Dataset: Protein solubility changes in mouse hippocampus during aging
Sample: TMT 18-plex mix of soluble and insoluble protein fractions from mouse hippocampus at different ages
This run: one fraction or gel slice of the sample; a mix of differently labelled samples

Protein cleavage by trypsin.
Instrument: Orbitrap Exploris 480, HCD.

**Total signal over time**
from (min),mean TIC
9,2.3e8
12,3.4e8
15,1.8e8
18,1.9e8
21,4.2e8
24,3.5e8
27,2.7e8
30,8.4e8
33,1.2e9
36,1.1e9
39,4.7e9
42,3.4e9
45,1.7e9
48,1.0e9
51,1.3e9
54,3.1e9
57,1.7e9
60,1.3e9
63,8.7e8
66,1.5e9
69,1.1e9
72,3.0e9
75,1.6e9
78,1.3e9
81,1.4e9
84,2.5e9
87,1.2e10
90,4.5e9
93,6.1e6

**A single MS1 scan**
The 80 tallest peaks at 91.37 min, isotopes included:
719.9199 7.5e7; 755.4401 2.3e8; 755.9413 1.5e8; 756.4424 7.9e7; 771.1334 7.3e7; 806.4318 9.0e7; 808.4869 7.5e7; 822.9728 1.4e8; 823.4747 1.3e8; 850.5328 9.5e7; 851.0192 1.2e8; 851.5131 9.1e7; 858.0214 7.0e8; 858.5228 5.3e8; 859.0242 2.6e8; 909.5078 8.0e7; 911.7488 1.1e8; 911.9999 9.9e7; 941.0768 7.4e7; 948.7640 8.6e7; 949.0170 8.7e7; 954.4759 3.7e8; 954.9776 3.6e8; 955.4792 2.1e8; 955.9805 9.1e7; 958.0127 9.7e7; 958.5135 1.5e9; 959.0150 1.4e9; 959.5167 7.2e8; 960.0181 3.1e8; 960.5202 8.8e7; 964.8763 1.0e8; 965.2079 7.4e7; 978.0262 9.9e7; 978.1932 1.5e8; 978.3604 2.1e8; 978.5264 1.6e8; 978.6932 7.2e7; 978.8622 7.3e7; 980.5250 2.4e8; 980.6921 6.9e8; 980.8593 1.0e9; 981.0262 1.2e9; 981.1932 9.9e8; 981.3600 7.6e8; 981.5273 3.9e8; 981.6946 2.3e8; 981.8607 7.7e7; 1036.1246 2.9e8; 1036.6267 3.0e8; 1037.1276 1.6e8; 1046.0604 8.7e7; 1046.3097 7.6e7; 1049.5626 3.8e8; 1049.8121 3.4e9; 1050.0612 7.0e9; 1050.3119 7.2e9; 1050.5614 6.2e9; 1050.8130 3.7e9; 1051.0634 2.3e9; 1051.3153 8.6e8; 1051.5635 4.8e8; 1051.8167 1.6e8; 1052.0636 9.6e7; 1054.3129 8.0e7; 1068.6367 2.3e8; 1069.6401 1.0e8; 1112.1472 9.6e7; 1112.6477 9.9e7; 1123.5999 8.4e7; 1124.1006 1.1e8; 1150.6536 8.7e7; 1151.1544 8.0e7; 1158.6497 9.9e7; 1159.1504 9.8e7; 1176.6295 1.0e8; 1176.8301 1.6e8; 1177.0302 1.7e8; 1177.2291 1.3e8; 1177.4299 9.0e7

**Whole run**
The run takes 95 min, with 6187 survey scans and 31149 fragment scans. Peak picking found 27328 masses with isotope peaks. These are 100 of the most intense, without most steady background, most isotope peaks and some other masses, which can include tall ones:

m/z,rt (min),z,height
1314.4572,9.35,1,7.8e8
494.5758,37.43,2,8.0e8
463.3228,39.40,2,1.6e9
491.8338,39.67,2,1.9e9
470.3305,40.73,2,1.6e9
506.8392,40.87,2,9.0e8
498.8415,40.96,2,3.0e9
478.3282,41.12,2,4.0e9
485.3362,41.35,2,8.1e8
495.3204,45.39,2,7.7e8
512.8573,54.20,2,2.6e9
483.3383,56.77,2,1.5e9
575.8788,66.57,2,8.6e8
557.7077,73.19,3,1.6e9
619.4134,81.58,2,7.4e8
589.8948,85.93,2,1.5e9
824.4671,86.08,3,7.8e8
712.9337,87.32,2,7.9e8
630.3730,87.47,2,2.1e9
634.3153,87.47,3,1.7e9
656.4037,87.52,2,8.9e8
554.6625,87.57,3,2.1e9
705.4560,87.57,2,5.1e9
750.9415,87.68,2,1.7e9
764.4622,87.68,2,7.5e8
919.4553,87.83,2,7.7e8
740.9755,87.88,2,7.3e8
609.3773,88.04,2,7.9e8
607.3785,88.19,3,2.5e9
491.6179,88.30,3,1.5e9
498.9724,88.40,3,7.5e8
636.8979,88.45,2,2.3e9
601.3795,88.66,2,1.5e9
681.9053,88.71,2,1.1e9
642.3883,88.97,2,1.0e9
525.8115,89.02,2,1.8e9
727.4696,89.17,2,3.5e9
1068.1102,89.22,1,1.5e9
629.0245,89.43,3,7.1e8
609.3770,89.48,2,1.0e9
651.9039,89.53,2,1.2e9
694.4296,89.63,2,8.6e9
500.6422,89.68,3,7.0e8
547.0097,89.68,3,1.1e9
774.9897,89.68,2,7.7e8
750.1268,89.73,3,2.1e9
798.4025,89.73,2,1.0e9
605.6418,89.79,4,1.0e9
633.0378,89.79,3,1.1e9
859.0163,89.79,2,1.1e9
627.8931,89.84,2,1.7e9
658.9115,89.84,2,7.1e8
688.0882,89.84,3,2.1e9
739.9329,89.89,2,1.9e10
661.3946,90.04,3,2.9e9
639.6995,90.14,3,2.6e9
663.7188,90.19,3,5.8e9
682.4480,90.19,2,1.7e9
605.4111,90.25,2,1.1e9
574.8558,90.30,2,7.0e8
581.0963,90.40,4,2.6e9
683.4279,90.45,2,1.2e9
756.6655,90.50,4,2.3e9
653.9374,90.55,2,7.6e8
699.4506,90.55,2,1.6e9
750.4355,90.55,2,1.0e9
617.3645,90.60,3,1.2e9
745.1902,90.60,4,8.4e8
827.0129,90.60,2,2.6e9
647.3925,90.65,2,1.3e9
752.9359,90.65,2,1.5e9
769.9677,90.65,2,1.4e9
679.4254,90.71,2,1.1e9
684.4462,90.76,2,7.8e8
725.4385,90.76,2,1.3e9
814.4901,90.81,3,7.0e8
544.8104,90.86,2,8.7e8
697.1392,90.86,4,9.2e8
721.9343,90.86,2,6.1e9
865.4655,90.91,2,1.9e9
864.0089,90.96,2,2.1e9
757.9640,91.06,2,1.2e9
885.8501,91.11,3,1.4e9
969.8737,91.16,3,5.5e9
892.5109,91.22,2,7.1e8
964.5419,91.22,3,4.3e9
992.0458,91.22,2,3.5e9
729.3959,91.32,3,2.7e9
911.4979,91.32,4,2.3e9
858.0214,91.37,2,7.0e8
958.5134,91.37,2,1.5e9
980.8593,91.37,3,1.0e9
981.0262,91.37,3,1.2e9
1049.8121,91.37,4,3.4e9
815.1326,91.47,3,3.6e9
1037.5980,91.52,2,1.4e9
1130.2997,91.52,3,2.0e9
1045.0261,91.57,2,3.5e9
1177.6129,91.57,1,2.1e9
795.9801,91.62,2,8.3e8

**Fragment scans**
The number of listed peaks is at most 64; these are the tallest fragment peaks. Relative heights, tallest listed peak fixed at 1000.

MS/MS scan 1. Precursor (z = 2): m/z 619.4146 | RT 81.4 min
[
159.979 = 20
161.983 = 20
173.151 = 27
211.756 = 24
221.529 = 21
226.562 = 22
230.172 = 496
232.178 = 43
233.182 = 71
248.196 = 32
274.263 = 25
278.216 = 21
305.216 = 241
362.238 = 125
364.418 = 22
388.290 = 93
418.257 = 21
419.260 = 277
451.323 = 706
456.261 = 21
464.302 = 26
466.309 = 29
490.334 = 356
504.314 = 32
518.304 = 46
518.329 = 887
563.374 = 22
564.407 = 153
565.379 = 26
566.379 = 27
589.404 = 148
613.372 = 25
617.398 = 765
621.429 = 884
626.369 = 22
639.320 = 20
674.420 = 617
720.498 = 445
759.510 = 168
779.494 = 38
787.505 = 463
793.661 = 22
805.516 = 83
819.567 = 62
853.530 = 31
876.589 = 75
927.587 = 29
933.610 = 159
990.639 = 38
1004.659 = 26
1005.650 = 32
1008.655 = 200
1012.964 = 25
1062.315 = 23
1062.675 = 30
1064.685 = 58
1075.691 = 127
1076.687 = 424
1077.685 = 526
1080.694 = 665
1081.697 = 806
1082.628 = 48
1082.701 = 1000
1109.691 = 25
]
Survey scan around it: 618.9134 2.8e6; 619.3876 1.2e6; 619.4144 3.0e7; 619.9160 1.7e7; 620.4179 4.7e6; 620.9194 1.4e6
Fragment annotation: 451.323 -> y1+ +K[TMTpro], 564.407 -> y2+ +I, 621.429 -> y3+ +G, 720.498 -> y4+ +V, 819.567 -> y5+ +V, 876.589 -> y6+ +G, 362.238 -> b1+ +[TMTpro]-G, 419.260 -> b2+ +G, 518.329 -> b3+ +V, 617.398 -> b4+ +V, 674.420 -> b5+ +G, 787.505 -> b6+ +I, 490.334 -> a3+, 589.404 -> a4+, 759.510 -> a6+, 305.216 -> intact tag
Suggested sequence: [TMTpro]-GGVVGIK[TMTpro] - near certain
Source protein: Fructose-bisphosphate aldolase A (Aldoa, P05064)

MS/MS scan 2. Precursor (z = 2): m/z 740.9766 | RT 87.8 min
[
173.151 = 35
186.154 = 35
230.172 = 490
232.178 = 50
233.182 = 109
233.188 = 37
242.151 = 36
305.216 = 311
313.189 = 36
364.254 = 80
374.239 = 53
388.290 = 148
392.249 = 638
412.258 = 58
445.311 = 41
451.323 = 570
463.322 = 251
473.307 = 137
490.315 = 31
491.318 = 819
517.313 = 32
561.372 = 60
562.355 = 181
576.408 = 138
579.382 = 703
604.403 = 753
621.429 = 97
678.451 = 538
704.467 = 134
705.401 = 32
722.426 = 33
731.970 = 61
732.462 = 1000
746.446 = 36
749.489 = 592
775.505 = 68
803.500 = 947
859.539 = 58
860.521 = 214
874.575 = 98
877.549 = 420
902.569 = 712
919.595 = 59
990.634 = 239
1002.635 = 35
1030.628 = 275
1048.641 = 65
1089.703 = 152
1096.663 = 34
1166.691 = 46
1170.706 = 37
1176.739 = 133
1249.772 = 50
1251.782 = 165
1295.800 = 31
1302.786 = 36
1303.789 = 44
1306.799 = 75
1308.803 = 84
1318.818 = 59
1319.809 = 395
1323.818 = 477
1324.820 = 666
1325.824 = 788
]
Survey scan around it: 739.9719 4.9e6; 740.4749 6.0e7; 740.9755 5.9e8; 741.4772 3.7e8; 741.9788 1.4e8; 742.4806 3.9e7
Fragment annotation: 451.323 -> y1+ +K[TMTpro], 579.382 -> y2+ +Q, 678.451 -> y3+ +V, 749.489 -> y4+ +A, 877.549 -> y5+ +Q, 990.634 -> y6+ +L, 1089.703 -> y7+ +V, 392.249 -> b1+ +[TMTpro]-S, 491.318 -> b2+ +V, 604.403 -> b3+ +L, 732.462 -> b4+ +Q, 803.500 -> b5+ +A, 902.569 -> b6+ +V, 1030.628 -> b7+ +Q, 561.372 -> y2-H2O+, 562.355 -> y2-NH3+, 860.521 -> y5-NH3+, 473.307 -> b2-H2O+, 364.254 -> a1+, 463.322 -> a2+, 576.408 -> a3+, 704.467 -> a4+, 775.505 -> a5+, 874.575 -> a6+, 1002.635 -> a7+, 731.970 -> p-H2O++, 242.151 -> LQ internal, 313.189 -> LQA internal, 412.258 -> VLQA internal, 305.216 -> intact tag
Suggested sequence: [TMTpro]-SVLQAVQK[TMTpro] - likely or [TMTpro]-SVIQAVQK[TMTpro] - long shot
Source protein: Reticulon (Rtn1, A3QM89) (or a close relative)

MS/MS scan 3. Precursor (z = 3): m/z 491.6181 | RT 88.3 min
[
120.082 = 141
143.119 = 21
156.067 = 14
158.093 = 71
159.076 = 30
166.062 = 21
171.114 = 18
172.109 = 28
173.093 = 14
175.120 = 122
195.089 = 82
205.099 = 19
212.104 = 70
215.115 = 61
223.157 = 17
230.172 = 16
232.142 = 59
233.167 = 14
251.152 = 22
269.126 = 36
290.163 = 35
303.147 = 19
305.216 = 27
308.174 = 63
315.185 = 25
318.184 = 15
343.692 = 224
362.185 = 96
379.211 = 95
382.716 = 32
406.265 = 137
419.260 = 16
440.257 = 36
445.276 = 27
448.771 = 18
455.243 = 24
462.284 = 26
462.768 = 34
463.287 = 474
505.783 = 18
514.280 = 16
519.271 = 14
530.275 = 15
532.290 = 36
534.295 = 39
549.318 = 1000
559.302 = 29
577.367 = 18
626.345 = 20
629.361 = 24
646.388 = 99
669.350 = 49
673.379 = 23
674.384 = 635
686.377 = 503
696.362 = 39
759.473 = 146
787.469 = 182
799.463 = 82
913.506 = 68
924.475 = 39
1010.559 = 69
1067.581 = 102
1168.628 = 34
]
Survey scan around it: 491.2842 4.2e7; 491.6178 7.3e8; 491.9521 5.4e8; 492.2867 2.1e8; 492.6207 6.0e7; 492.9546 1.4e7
Fragment annotation: 175.120 -> y1+ +R, 232.142 -> y2+ +G, 379.211 -> y3+ +F, 549.318 -> y5+ +GL, 686.377 -> y6+ +H, 343.692 -> y6++, 799.463 -> y7+ +L, 913.506 -> y8+ +N, 1010.559 -> y9+ +P, 505.783 -> y9++, 1067.581 -> y10+ +G, 534.295 -> y10++, 406.265 -> b1+ +[TMTpro]-T, 463.287 -> b2+ +G, 674.384 -> b4+ +PN, 787.469 -> b5+ +L, 462.768 -> b6++ +H, 158.093 -> y1-NH3+, 215.115 -> y2-NH3+, 362.185 -> y3-NH3+, 532.290 -> y5-NH3+, 669.350 -> y6-NH3+, 445.276 -> b2-H2O+, 646.388 -> a4+, 759.473 -> a5+, 143.119 -> GL-CO internal, 171.114 -> GL internal, 195.089 -> HG internal, 205.099 -> FG internal, 212.104 -> PN internal, 223.157 -> LH-CO internal, 251.152 -> LH internal, 269.126 -> GPN internal, 308.174 -> LHG internal, 318.184 -> GLF internal, 455.243 -> HGLF internal, 519.271 -> PNLHG internal, 120.082 -> immonium F, 305.216 -> intact tag
Suggested sequence: [TMTpro]-TGPNLHGLFGR - near certain
Source protein: Cytochrome c, somatic (Cycs, P62897)

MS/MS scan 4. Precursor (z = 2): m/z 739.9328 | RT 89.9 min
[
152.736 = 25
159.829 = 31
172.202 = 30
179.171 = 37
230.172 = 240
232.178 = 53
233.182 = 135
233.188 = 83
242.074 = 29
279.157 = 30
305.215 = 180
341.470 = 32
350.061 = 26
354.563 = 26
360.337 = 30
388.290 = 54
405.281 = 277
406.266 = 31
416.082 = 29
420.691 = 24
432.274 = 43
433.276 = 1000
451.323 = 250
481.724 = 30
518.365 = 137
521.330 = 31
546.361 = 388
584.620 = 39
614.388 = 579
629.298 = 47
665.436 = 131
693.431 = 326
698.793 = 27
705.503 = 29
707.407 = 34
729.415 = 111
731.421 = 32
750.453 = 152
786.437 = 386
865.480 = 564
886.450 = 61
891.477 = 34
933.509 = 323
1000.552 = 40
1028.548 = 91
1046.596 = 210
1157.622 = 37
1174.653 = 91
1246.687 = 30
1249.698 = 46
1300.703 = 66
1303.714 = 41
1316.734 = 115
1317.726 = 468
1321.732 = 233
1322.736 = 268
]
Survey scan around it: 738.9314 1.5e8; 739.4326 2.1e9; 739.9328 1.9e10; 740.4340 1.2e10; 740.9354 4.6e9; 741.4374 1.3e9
Fragment annotation: 451.323 -> y1+ +K[TMTpro], 614.388 -> y2+ +Y, 729.415 -> y3+ +D, 786.437 -> y4+ +G, 933.509 -> y5+ +F, 1046.596 -> y6+ +I, 433.276 -> b1+ +[TMTpro]-Q, 546.361 -> b2+ +I, 693.431 -> b3+ +F, 750.453 -> b4+ +G, 865.480 -> b5+ +D, 1028.548 -> b6+ +Y, 405.281 -> a1+, 518.365 -> a2+, 665.436 -> a3+, 1000.552 -> a6+, 731.421 -> p-NH3++, 305.215 -> intact tag
Suggested sequence: [TMTpro]-QIFGDYK[TMTpro] - near certain
Source protein: Myelin proteolipid protein (Plp1, P60202)

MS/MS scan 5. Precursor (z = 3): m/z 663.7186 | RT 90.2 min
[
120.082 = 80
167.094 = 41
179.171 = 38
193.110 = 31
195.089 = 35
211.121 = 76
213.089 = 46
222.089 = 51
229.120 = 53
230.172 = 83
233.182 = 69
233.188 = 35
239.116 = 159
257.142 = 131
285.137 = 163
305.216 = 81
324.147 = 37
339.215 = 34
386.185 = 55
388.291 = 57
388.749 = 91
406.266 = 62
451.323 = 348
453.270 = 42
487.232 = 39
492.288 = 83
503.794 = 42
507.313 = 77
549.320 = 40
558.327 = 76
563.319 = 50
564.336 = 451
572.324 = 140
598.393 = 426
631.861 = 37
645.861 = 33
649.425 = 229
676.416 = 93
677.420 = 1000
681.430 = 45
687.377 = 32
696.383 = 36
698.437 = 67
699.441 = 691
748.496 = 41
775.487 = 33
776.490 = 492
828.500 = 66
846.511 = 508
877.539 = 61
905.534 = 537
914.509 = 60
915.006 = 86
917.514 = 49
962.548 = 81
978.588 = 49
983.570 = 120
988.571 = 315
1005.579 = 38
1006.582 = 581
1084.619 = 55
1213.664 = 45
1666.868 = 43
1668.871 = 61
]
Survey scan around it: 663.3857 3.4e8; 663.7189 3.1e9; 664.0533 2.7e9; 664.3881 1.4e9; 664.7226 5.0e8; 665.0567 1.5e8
Fragment annotation: 451.323 -> y1+ +K[TMTpro], 598.393 -> y2+ +F, 699.441 -> y3+ +T, 846.511 -> y4+ +F, 983.570 -> y5+ +H, 492.288 -> y5++, 1084.619 -> y6+ +T, 1213.664 -> y7+ +E, 406.266 -> b1+ +[TMTpro]-T, 507.313 -> b2+ +T, 564.336 -> b3+ +G, 677.420 -> b4+ +I, 776.490 -> b5+ +V, 905.534 -> b6+ +E, 1006.582 -> b7+ +T, 572.324 -> b8++ +H, 645.861 -> b9++ +F, 696.383 -> b10++ +T, 681.430 -> y3-H2O+, 828.500 -> y4-H2O+, 988.571 -> b7-H2O+, 563.319 -> b8-H2O++, 687.377 -> b10-H2O++, 649.425 -> a4+, 748.496 -> a5+, 877.539 -> a6+, 978.588 -> a7+, 211.121 -> TH-CO internal, 229.120 -> VE internal, 239.116 -> TH internal, 257.142 -> HF-CO internal, 285.137 -> HF internal, 386.185 -> THF internal, 487.232 -> THFT internal, 120.082 -> immonium F, 305.216 -> intact tag
Suggested sequence: [TMTpro]-TTGIVETHFTFK[TMTpro] - near certain
Source protein: Guanine nucleotide-binding protein G(i) subunit alpha-2 (Gnai2, P08752) (or a close relative)

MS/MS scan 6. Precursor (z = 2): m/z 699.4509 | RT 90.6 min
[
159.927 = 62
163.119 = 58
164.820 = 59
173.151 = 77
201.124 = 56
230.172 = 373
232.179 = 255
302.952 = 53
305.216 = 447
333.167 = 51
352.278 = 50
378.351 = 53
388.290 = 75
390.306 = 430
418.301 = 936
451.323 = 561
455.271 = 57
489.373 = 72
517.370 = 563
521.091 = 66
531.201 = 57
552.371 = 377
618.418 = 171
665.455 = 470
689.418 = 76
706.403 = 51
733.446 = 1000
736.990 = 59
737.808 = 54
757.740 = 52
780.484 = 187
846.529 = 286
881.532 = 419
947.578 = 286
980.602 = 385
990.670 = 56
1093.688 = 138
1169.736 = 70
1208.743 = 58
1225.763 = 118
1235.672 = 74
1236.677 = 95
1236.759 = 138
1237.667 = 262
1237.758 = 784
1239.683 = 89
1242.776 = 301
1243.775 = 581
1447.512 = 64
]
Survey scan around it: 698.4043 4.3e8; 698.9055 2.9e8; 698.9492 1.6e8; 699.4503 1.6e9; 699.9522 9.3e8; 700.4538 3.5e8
Fragment annotation: 451.323 -> y1+ +K[TMTpro], 552.371 -> y2+ +T, 665.455 -> y3+ +L, 780.484 -> y4+ +D, 881.532 -> y5+ +T, 980.602 -> y6+ +V, 418.301 -> b1+ +[TMTpro]-L, 517.370 -> b2+ +V, 618.418 -> b3+ +T, 733.446 -> b4+ +D, 846.529 -> b5+ +L, 947.578 -> b6+ +T, 390.306 -> a1+, 489.373 -> a2+, 201.124 -> VT internal, 305.216 -> intact tag
Suggested sequence: [TMTpro]-LVTDLTK[TMTpro] - near certain
Source protein: Albumin (ALB, P02769, Bos taurus), a common contaminant

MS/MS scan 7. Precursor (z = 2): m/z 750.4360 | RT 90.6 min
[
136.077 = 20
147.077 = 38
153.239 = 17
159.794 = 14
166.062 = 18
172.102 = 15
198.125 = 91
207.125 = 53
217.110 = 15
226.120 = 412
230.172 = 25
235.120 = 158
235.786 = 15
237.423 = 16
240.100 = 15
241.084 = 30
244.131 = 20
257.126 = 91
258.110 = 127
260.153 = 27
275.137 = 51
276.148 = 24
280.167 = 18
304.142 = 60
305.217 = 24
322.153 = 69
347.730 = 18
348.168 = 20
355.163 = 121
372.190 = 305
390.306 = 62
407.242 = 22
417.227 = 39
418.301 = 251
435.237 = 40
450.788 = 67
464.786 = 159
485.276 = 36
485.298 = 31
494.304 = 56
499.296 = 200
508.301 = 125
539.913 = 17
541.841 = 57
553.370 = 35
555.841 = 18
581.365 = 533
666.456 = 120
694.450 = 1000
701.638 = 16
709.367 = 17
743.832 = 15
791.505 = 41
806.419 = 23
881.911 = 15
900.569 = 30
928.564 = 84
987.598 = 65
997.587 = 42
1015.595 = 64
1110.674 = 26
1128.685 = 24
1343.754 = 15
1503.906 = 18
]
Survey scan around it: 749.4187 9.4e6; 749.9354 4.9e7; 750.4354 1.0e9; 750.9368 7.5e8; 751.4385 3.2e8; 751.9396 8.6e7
Fragment annotation: 147.077 -> y1+ +Q, 275.137 -> y2+ +Q, 372.190 -> y3+ +P, 485.276 -> y4+ +L, 709.367 -> y6+ +HS, 806.419 -> y7+ +P, 418.301 -> b1+ +[TMTpro]-I, 581.365 -> b2+ +Y, 694.450 -> b3+ +L, 791.505 -> b4+ +P, 928.564 -> b5+ +H, 464.786 -> b5++, 1015.595 -> b6+ +S, 508.301 -> b6++, 1128.685 -> b7+ +L, 257.126 -> y2-H2O+, 258.110 -> y2-NH3+, 355.163 -> y3-NH3+, 997.587 -> b6-H2O+, 499.296 -> b6-H2O++, 1110.674 -> b7-H2O+, 555.841 -> b7-H2O++, 390.306 -> a1+, 553.370 -> a2+, 666.456 -> a3+, 900.569 -> a5+, 987.598 -> a6+, 198.125 -> PQ-CO internal, 207.125 -> PH-CO internal, 226.120 -> PQ internal, 235.120 -> PH internal, 304.142 -> PHS-H2O internal, 322.153 -> PHS internal, 435.237 -> LPHS internal, 136.077 -> immonium Y, 305.217 -> intact tag
Suggested sequence: [TMTpro]-IYLPHSLPQQ - near certain
Source protein: ATP synthase F(0) complex subunit 8 (Mtatp8, P03930)

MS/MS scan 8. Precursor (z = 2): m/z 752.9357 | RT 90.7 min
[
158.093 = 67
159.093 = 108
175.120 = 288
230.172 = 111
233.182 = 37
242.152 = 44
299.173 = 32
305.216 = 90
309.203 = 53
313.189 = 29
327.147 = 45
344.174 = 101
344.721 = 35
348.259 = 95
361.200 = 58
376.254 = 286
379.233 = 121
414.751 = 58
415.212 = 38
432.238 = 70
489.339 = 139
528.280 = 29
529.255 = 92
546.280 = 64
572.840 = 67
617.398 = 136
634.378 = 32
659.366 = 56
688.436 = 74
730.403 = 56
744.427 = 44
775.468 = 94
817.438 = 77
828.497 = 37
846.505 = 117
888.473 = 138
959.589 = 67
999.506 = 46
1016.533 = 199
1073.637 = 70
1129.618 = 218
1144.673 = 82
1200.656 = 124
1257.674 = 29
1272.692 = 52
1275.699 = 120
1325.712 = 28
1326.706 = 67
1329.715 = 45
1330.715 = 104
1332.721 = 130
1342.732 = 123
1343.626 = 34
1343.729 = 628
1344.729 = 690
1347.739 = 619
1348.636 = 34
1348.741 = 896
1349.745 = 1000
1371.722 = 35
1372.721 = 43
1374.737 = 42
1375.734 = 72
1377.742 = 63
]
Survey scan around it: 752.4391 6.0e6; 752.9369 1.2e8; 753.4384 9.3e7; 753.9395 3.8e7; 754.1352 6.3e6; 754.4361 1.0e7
Fragment annotation: 175.120 -> y1+ +R, 361.200 -> y2+ +W, 432.238 -> y3+ +A, 546.280 -> y4+ +N, 659.366 -> y5+ +L, 730.403 -> y6+ +A, 817.438 -> y7+ +S, 888.473 -> y8+ +A, 1016.533 -> y9+ +Q, 1129.618 -> y10+ +L, 376.254 -> b1+ +[TMTpro]-A, 489.339 -> b2+ +L, 617.398 -> b3+ +Q, 688.436 -> b4+ +A, 775.468 -> b5+ +S, 846.505 -> b6+ +A, 959.589 -> b7+ +L, 1073.637 -> b8+ +N, 1144.673 -> b9+ +A, 158.093 -> y1-NH3+, 344.174 -> y2-NH3+, 415.212 -> y3-NH3+, 529.255 -> y4-NH3+, 999.506 -> y9-NH3+, 828.497 -> b6-H2O+, 348.259 -> a1+, 744.427 -> p-NH3++, 299.173 -> ALN internal, 313.189 -> LQA internal, 159.093 -> immonium W, 305.216 -> intact tag
Suggested sequence: [TMTpro]-ALQASALNAWR - near certain
Source protein: Fructose-bisphosphate aldolase C (Aldoc, P05063)

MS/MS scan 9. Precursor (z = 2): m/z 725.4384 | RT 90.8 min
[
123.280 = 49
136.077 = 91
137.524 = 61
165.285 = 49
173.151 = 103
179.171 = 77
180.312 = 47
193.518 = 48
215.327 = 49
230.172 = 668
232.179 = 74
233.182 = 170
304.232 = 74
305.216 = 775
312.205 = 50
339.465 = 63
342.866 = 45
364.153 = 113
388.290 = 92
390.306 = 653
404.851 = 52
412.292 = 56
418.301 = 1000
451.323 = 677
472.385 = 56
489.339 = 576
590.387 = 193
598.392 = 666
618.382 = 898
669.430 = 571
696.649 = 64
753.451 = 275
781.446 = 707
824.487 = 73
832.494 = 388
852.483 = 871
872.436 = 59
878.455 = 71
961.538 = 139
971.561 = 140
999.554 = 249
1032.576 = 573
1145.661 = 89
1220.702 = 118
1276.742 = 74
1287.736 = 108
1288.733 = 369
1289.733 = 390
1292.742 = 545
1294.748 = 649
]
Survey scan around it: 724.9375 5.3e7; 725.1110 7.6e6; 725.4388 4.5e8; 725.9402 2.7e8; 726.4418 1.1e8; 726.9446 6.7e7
Fragment annotation: 451.323 -> y1+ +K[TMTpro], 598.392 -> y2+ +F, 669.430 -> y3+ +A, 832.494 -> y4+ +Y, 961.538 -> y5+ +E, 1032.576 -> y6+ +A, 418.301 -> b1+ +[TMTpro]-I, 489.339 -> b2+ +A, 618.382 -> b3+ +E, 781.446 -> b4+ +Y, 852.483 -> b5+ +A, 999.554 -> b6+ +F, 390.306 -> a1+, 590.387 -> a3+, 753.451 -> a4+, 824.487 -> a5+, 971.561 -> a6+, 364.153 -> AEY internal, 136.077 -> immonium Y, 305.216 -> intact tag
Suggested sequence: [TMTpro]-IAEYAFK[TMTpro] - near certain
Source protein: Isocitrate dehydrogenase [NAD] subunit gamma 1, mitochondrial (Idh3g, P70404)

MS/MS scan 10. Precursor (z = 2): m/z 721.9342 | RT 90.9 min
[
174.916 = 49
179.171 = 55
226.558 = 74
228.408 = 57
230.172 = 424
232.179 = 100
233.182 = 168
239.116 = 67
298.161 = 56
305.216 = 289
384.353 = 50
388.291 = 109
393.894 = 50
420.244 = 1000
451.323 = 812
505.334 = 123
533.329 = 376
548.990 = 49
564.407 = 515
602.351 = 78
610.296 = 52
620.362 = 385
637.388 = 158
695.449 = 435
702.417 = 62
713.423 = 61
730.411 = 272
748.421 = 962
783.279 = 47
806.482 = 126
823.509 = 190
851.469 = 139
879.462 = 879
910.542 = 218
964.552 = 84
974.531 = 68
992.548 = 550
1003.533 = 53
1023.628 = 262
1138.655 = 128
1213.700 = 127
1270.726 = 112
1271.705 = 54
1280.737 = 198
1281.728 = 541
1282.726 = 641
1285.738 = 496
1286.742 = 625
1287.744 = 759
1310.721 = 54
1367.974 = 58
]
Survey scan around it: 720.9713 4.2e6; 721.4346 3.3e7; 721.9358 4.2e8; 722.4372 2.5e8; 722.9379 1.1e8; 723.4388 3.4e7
Fragment annotation: 451.323 -> y1+ +K[TMTpro], 564.407 -> y2+ +L, 695.449 -> y3+ +M, 823.509 -> y4+ +Q, 910.542 -> y5+ +S, 1023.628 -> y6+ +L, 420.244 -> b1+ +[TMTpro]-D, 533.329 -> b2+ +L, 620.362 -> b3+ +S, 748.421 -> b4+ +Q, 879.462 -> b5+ +M, 992.548 -> b6+ +L, 806.482 -> y4-NH3+, 602.351 -> b3-H2O+, 730.411 -> b4-H2O+, 974.531 -> b6-H2O+, 505.334 -> a2+, 851.469 -> a5+, 964.552 -> a6+, 713.423 -> p-NH3++, 305.216 -> intact tag
Suggested sequence: [TMTpro]-DLSQMLK[TMTpro] - likely or [TMTpro]-DLSQMIK[TMTpro] - long shot
Source protein: Syntaxin-binding protein 1 (Stxbp1, O08599) (or a close relative)

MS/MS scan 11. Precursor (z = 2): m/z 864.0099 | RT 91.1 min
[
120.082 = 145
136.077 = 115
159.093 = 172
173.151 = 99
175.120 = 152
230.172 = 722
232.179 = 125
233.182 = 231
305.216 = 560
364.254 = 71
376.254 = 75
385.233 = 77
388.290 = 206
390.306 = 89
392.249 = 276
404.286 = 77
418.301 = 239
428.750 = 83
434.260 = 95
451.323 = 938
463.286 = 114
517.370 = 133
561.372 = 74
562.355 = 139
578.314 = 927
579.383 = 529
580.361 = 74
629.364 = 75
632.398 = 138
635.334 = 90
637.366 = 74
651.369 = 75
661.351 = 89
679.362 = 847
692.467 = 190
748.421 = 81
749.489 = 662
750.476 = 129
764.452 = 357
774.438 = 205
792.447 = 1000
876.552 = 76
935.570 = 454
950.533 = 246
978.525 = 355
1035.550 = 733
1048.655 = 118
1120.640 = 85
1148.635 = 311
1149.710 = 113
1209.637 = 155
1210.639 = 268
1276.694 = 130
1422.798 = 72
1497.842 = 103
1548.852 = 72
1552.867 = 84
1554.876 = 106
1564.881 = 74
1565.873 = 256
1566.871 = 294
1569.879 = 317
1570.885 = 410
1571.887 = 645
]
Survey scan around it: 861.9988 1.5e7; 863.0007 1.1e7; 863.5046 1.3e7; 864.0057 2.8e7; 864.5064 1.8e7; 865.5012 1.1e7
Fragment annotation: 451.323 -> y1+ +K[TMTpro], 579.383 -> y2+ +Q, 692.467 -> y3+ +I, 749.489 -> y4+ +G, 935.570 -> y5+ +W, 1048.655 -> y6+ +L, 1149.710 -> y7+ +T, 392.249 -> b1+ +[TMTpro]-S, 463.286 -> b2+ +A, 578.314 -> b3+ +D, 679.362 -> b4+ +T, 792.447 -> b5+ +L, 978.525 -> b6+ +W, 1035.550 -> b7+ +G, 1148.635 -> b8+ +I, 1276.694 -> b9+ +Q, 561.372 -> y2-H2O+, 562.355 -> y2-NH3+, 661.351 -> b4-H2O+, 774.438 -> b5-H2O+, 364.254 -> a1+, 651.369 -> a4+, 764.452 -> a5+, 950.533 -> a6+, 1120.640 -> a8+, 159.093 -> immonium W, 305.216 -> intact tag
Suggested sequence: [TMTpro]-SADTLWGIQK[TMTpro] - near certain
Source protein: L-lactate dehydrogenase A chain (Ldha, P06151)

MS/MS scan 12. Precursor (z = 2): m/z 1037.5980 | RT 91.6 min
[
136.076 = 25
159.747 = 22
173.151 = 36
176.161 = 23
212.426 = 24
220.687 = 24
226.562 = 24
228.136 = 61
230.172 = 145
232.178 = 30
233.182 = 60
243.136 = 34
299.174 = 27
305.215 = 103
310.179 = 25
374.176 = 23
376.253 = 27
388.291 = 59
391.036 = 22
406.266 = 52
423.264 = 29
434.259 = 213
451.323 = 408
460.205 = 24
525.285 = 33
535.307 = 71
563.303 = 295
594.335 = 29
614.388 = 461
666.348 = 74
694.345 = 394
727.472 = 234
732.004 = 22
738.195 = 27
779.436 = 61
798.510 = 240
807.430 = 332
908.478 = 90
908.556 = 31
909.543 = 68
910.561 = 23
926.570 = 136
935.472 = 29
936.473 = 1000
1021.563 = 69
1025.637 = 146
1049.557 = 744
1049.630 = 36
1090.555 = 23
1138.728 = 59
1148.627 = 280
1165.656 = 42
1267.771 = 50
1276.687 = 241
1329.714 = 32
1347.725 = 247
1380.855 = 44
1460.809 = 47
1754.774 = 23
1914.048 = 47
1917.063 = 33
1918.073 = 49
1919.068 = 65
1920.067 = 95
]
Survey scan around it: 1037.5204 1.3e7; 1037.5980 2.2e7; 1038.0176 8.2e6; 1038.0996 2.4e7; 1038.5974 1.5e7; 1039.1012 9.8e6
Fragment annotation: 451.323 -> y1+ +K[TMTpro], 614.388 -> y2+ +Y, 727.472 -> y3+ +I, 798.510 -> y4+ +A, 926.570 -> y5+ +Q, 1025.637 -> y6+ +V, 1138.728 -> y7+ +I, 1267.771 -> y8+ +E, 1380.855 -> y9+ +L, 434.259 -> b1+ +[TMTpro]-E, 563.303 -> b2+ +E, 694.345 -> b3+ +M, 807.430 -> b4+ +L, 936.473 -> b5+ +E, 1049.557 -> b6+ +I, 1148.627 -> b7+ +V, 1276.687 -> b8+ +Q, 1347.725 -> b9+ +A, 1460.809 -> b10+ +I, 909.543 -> y5-NH3+, 1329.714 -> b9-H2O+, 406.266 -> a1+, 535.307 -> a2+, 666.348 -> a3+, 779.436 -> a4+, 908.478 -> a5+, 1021.563 -> a6+, 228.136 -> VQ internal, 243.136 -> LE internal, 299.174 -> VQA internal, 374.176 -> EML internal, 136.076 -> immonium Y, 305.215 -> intact tag
Suggested sequence: [TMTpro]-EEMLEIVQAIYK[TMTpro] - near certain
Source protein: Neuron-specific calcium-binding protein hippocalcin (Hpca, P84075)

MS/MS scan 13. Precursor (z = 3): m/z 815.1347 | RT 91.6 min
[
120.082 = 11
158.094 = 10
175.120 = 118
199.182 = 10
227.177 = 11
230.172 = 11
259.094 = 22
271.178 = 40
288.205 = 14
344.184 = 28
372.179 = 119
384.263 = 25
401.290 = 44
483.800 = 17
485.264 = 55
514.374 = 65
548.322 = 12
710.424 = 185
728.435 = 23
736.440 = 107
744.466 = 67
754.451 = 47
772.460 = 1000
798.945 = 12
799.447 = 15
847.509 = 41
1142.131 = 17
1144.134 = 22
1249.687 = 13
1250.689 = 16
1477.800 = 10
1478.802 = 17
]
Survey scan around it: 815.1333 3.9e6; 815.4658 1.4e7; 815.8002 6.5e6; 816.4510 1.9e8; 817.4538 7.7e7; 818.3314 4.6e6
Fragment annotation: 175.120 -> y1+ +R, 288.205 -> y2+ +I, 401.290 -> y3+ +L, 847.509 -> y7+, 1249.687 -> y11+, 1477.800 -> y13+ +EV, 483.800 -> b3++ +[TMTpro]-K[TMTpro]ND, 548.322 -> b4++ +E, 798.945 -> b9++, 158.094 -> y1-NH3+, 271.178 -> y2-NH3+, 384.263 -> y3-NH3+, 120.082 -> immonium F, 799.447 -> b9++ isotope, 1250.689 -> y11+ isotope, 1478.802 -> y13+ isotope
Suggested sequence: [TMTpro]-K[TMTpro]NDEVSSLDAFLDLIR - very likely
Source protein: Excitatory amino acid transporter 2 (Slc1a2, P43006)

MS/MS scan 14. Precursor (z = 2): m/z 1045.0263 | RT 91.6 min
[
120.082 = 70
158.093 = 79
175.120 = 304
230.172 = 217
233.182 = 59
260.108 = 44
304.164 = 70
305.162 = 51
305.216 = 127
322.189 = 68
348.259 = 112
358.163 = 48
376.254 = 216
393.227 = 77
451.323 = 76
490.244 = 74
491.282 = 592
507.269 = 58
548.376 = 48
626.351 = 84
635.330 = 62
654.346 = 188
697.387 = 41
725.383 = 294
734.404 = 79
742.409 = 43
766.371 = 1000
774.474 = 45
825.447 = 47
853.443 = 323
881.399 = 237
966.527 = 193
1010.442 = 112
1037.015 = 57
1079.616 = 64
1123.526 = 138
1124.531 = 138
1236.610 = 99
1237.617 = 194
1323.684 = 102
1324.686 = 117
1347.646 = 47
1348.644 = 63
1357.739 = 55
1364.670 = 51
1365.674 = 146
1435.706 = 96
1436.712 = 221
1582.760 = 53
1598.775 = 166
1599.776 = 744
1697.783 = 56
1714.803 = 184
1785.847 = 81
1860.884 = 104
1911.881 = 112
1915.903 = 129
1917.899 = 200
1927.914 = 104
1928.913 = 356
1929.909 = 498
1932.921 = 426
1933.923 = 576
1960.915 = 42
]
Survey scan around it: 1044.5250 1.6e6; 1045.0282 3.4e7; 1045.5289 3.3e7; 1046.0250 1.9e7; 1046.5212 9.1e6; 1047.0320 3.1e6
Fragment annotation: 175.120 -> y1+ +R, 322.189 -> y2+ +F, 393.227 -> y3+ +A, 507.269 -> y4+ +N, 635.330 -> y5+ +Q, 766.371 -> y6+ +M, 881.399 -> y7+ +D, 1010.442 -> y8+ +E, 1123.526 -> y9+ +L, 1236.610 -> y10+ +L, 1364.670 -> y11+ +Q, 1435.706 -> y12+ +A, 1598.775 -> y13+ +Y, 376.254 -> b1+ +[TMTpro]-A, 491.282 -> b2+ +D, 654.346 -> b3+ +Y, 725.383 -> b4+ +A, 853.443 -> b5+ +Q, 966.527 -> b6+ +L, 1079.616 -> b7+ +L, 1323.684 -> b9+ +ED, 158.093 -> y1-NH3+, 305.162 -> y2-NH3+, 490.244 -> y4-NH3+, 1347.646 -> y11-NH3+, 1436.712 -> b10-H2O+, 348.259 -> a1+, 626.351 -> a3+, 697.387 -> a4+, 825.447 -> a5+, 260.108 -> MQ internal, 358.163 -> LED internal, 120.082 -> immonium F, 305.216 -> intact tag, 1124.531 -> y9+ isotope, 1324.686 -> b9+ isotope, 1348.644 -> y11-NH3+ isotope
Suggested sequence: [TMTpro]-ADYAQLLEDMQNAFR - near certain
Source protein: V-type proton ATPase catalytic subunit A (Atp6v1a, P50516)

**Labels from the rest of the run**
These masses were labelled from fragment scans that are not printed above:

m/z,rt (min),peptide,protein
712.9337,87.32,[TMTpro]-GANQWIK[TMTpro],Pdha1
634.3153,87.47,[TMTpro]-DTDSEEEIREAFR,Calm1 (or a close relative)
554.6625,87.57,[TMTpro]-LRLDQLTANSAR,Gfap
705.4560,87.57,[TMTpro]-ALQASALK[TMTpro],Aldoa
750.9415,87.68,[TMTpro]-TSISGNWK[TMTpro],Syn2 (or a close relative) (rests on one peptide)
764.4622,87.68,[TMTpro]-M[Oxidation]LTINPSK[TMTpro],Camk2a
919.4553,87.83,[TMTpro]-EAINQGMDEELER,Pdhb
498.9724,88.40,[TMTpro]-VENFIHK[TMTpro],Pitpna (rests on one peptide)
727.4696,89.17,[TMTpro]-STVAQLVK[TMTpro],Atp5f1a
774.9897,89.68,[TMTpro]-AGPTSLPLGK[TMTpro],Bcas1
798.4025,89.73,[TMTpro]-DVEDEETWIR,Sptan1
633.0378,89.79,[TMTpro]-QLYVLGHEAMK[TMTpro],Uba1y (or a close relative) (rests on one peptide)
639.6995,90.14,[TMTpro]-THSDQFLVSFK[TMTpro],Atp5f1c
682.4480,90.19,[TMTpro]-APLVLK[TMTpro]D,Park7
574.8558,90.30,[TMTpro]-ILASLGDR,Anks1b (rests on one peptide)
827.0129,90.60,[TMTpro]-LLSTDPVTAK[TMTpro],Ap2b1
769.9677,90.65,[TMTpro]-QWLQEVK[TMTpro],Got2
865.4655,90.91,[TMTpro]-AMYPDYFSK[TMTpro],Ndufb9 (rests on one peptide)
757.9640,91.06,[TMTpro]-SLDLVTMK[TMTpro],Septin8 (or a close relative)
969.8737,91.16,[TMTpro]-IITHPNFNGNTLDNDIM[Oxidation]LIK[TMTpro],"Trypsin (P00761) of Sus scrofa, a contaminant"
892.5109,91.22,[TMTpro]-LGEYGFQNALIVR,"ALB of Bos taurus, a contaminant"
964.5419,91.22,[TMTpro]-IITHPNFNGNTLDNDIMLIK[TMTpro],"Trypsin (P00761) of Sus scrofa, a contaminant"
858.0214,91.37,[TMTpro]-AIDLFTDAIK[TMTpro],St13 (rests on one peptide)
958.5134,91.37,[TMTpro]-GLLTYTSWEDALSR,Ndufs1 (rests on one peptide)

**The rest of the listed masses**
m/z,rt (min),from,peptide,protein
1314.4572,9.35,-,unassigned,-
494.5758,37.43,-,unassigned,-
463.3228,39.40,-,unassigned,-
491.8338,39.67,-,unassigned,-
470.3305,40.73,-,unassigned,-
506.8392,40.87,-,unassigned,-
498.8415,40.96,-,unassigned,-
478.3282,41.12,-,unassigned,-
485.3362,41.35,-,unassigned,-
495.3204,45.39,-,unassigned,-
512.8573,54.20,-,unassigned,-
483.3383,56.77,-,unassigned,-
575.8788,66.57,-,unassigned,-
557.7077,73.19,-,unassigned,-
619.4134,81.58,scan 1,[TMTpro]-GGVVGIK[TMTpro],Aldoa
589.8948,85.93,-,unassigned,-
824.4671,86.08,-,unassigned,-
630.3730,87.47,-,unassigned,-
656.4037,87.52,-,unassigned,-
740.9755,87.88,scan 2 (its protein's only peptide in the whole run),[TMTpro]-SVLQAVQK[TMTpro] (I or L uncertain),Rtn1 (or a close relative) (rests on one peptide)
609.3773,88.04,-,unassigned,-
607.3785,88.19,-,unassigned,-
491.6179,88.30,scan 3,[TMTpro]-TGPNLHGLFGR,Cycs
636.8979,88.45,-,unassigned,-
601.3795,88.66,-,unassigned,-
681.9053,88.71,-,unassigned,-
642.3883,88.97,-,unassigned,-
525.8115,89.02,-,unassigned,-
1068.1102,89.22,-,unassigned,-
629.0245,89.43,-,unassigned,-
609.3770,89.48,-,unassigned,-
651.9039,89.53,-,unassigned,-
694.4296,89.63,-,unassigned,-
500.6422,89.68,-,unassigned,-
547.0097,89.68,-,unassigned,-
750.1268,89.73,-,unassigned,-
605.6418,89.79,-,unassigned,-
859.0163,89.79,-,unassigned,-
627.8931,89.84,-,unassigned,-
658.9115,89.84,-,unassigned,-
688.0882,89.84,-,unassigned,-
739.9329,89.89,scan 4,[TMTpro]-QIFGDYK[TMTpro],Plp1
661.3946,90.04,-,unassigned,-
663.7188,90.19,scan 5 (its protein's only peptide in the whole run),[TMTpro]-TTGIVETHFTFK[TMTpro],Gnai2 (or a close relative) (rests on one peptide)
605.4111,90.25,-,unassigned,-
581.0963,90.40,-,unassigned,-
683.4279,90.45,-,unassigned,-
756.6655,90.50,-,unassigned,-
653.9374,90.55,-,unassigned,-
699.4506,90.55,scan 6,[TMTpro]-LVTDLTK[TMTpro],"ALB of Bos taurus, a contaminant"
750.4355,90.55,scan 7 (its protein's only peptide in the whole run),[TMTpro]-IYLPHSLPQQ,Mtatp8 (rests on one peptide)
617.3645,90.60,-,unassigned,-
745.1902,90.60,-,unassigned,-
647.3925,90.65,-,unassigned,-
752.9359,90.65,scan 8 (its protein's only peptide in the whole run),[TMTpro]-ALQASALNAWR,Aldoc (rests on one peptide)
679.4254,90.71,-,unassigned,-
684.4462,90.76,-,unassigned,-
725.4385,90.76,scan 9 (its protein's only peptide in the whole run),[TMTpro]-IAEYAFK[TMTpro],Idh3g (rests on one peptide)
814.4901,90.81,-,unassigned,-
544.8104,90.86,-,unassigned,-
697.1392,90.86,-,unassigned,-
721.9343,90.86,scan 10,[TMTpro]-DLSQMLK[TMTpro] (I or L uncertain),Stxbp1 (or a close relative)
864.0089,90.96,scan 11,[TMTpro]-SADTLWGIQK[TMTpro],Ldha
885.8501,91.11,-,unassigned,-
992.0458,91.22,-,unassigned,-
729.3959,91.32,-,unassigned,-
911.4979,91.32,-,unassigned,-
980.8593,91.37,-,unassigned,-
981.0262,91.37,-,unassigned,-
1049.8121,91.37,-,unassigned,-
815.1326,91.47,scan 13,[TMTpro]-K[TMTpro]NDEVSSLDAFLDLIR,Slc1a2
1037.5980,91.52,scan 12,[TMTpro]-EEMLEIVQAIYK[TMTpro],Hpca
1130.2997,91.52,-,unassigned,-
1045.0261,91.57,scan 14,[TMTpro]-ADYAQLLEDMQNAFR,Atp6v1a
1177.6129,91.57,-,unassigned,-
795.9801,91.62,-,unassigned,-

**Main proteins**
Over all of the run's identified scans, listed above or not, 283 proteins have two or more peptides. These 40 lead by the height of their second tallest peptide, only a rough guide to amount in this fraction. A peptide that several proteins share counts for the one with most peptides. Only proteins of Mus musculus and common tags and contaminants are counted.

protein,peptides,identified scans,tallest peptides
"Pyruvate dehydrogenase E1 component subunit beta, mitochondrial (Pdhb, Q9D051)",2,12,8.7e8 7.7e8
"Fructose-bisphosphate aldolase A (Aldoa, P05064)",3,11,5.1e9 7.4e8 5.2e5
"Albumin (ALB, P02769, Bos taurus), a common contaminant",3,3,1.6e9 7.1e8 0
"Spectrin beta chain (Sptbn2, Q68FG2)",4,11,6.7e8 5.3e8 4.7e7
"AP-2 complex subunit beta (Ap2b1, Q9DBG3)",3,3,2.6e9 3.9e8 3.5e6
"Electrogenic aspartate/glutamate antiporter SLC25A12, mitochondrial (Slc25a12, Q8BH59)",3,3,3.7e8 3.0e8 6.7e6
"Glial fibrillary acidic protein (Gfap, P03995)",4,15,2.1e9 2.8e8 1.2e7
"Parkinson disease protein 7 homolog (Park7, Q99LX0)",2,13,1.7e9 2.2e8
"Sodium/potassium-transporting ATPase subunit alpha-3 (Atp1a3, Q6PIC6) (or a close relative)",2,10,5.8e8 2.2e8
"Transitional endoplasmic reticulum ATPase (Vcp, Q01853)",5,7,2.8e8 2.2e8 2.6e7
"Mitochondrial carrier homolog 2 (Mtch2, Q791V5)",2,2,4.4e8 2.1e8
"Creatine kinase B-type (Ckb, Q04447)",3,46,1.6e9 2.0e8 2.0e7
"Spectrin alpha chain, non-erythrocytic 1 (Sptan1, P16546)",5,9,1.0e9 2.0e8 1.1e7
"Pyruvate dehydrogenase E1 component subunit alpha, somatic form, mitochondrial (Pdha1, P35486)",4,14,7.9e8 1.6e8 3.1e6
"ATP synthase F(1) complex subunit alpha, mitochondrial (Atp5f1a, Q03265)",4,6,3.5e9 1.6e8 7.3e7
"Spectrin beta chain, non-erythrocytic 1 (Sptbn1, Q62261)",6,12,2.4e8 1.5e8 6.9e7
"V-type proton ATPase catalytic subunit A (Atp6v1a, P50516)",4,5,3.5e9 1.4e8 5.4e5
"Aspartate aminotransferase, mitochondrial (Got2, P05202)",2,3,1.4e9 1.1e8
"Mitochondrial glutamate carrier 1 (Slc25a22, Q9D6M3)",2,20,5.5e8 1.0e8
"SRC kinase signaling inhibitor 1 (Srcin1, Q9QWI6)",6,14,2.8e8 9.4e7 5.4e7
"Calcium/calmodulin-dependent protein kinase type II subunit beta (Camk2b, P28652)",3,41,2.6e8 8.8e7 5.1e5
"AP-2 complex subunit alpha-2 (Ap2a2, P17427)",2,2,3.3e8 8.7e7
"Glycerol-3-phosphate dehydrogenase, mitochondrial (Gpd2, Q64521)",4,19,1.6e8 7.9e7 7.3e7
"Protein bassoon (Bsn, O88737)",3,20,1.8e8 7.7e7 0
"Excitatory amino acid transporter 2 (Slc1a2, P43006)",2,7,3.6e9 7.3e7
"Plasma membrane calcium-transporting ATPase 1 (Atp2b1, G5E829) (or a close relative)",4,10,2.3e8 6.8e7 1.3e6
"Vesicular inhibitory amino acid transporter (Slc32a1, O35633)",2,3,1.0e8 6.0e7
"3-hydroxyisobutyryl-CoA hydrolase, mitochondrial (Hibch, Q8QZS1)",3,7,2.7e8 5.9e7 2.8e6
"Unconventional myosin-Va (Myo5a, Q99104)",5,42,9.0e7 5.2e7 5.0e7
"Liprin-alpha-3 (Ppfia3, P60469)",3,5,2.3e8 4.7e7 3.3e7
"Tropomodulin-2 (Tmod2, Q9JKK7)",3,6,1.7e8 4.6e7 0
"Neurofilament light polypeptide (Nefl, P08551)",5,24,8.0e7 4.5e7 6.7e6
"T-complex protein 1 subunit zeta (Cct6a, P80317)",2,9,2.0e8 4.5e7
"ATP synthase F(1) complex subunit gamma, mitochondrial (Atp5f1c, Q91VR2)",3,6,2.6e9 4.0e7 1.5e6
"Cytoplasmic dynein 1 heavy chain 1 (Dync1h1, Q9JHU4)",4,13,8.1e7 3.8e7 1.4e7
"Oxidation resistance protein 1 (Oxr1, Q4KMM3)",4,12,1.5e8 3.8e7 6.7e6
"Amino acid transporter heavy chain SLC3A2 (Slc3a2, P10852)",3,3,1.5e8 3.7e7 0
"SH3 and multiple ankyrin repeat domains protein 1 (Shank1, D3YZU1)",3,3,5.2e7 3.5e7 0
"Glucose 1,6-bisphosphate synthase (Pgm2l1, Q8CAA7)",2,3,8.1e7 3.4e7
"Exportin-7 (Xpo7, Q9EPK7)",2,2,6.8e7 3.4e7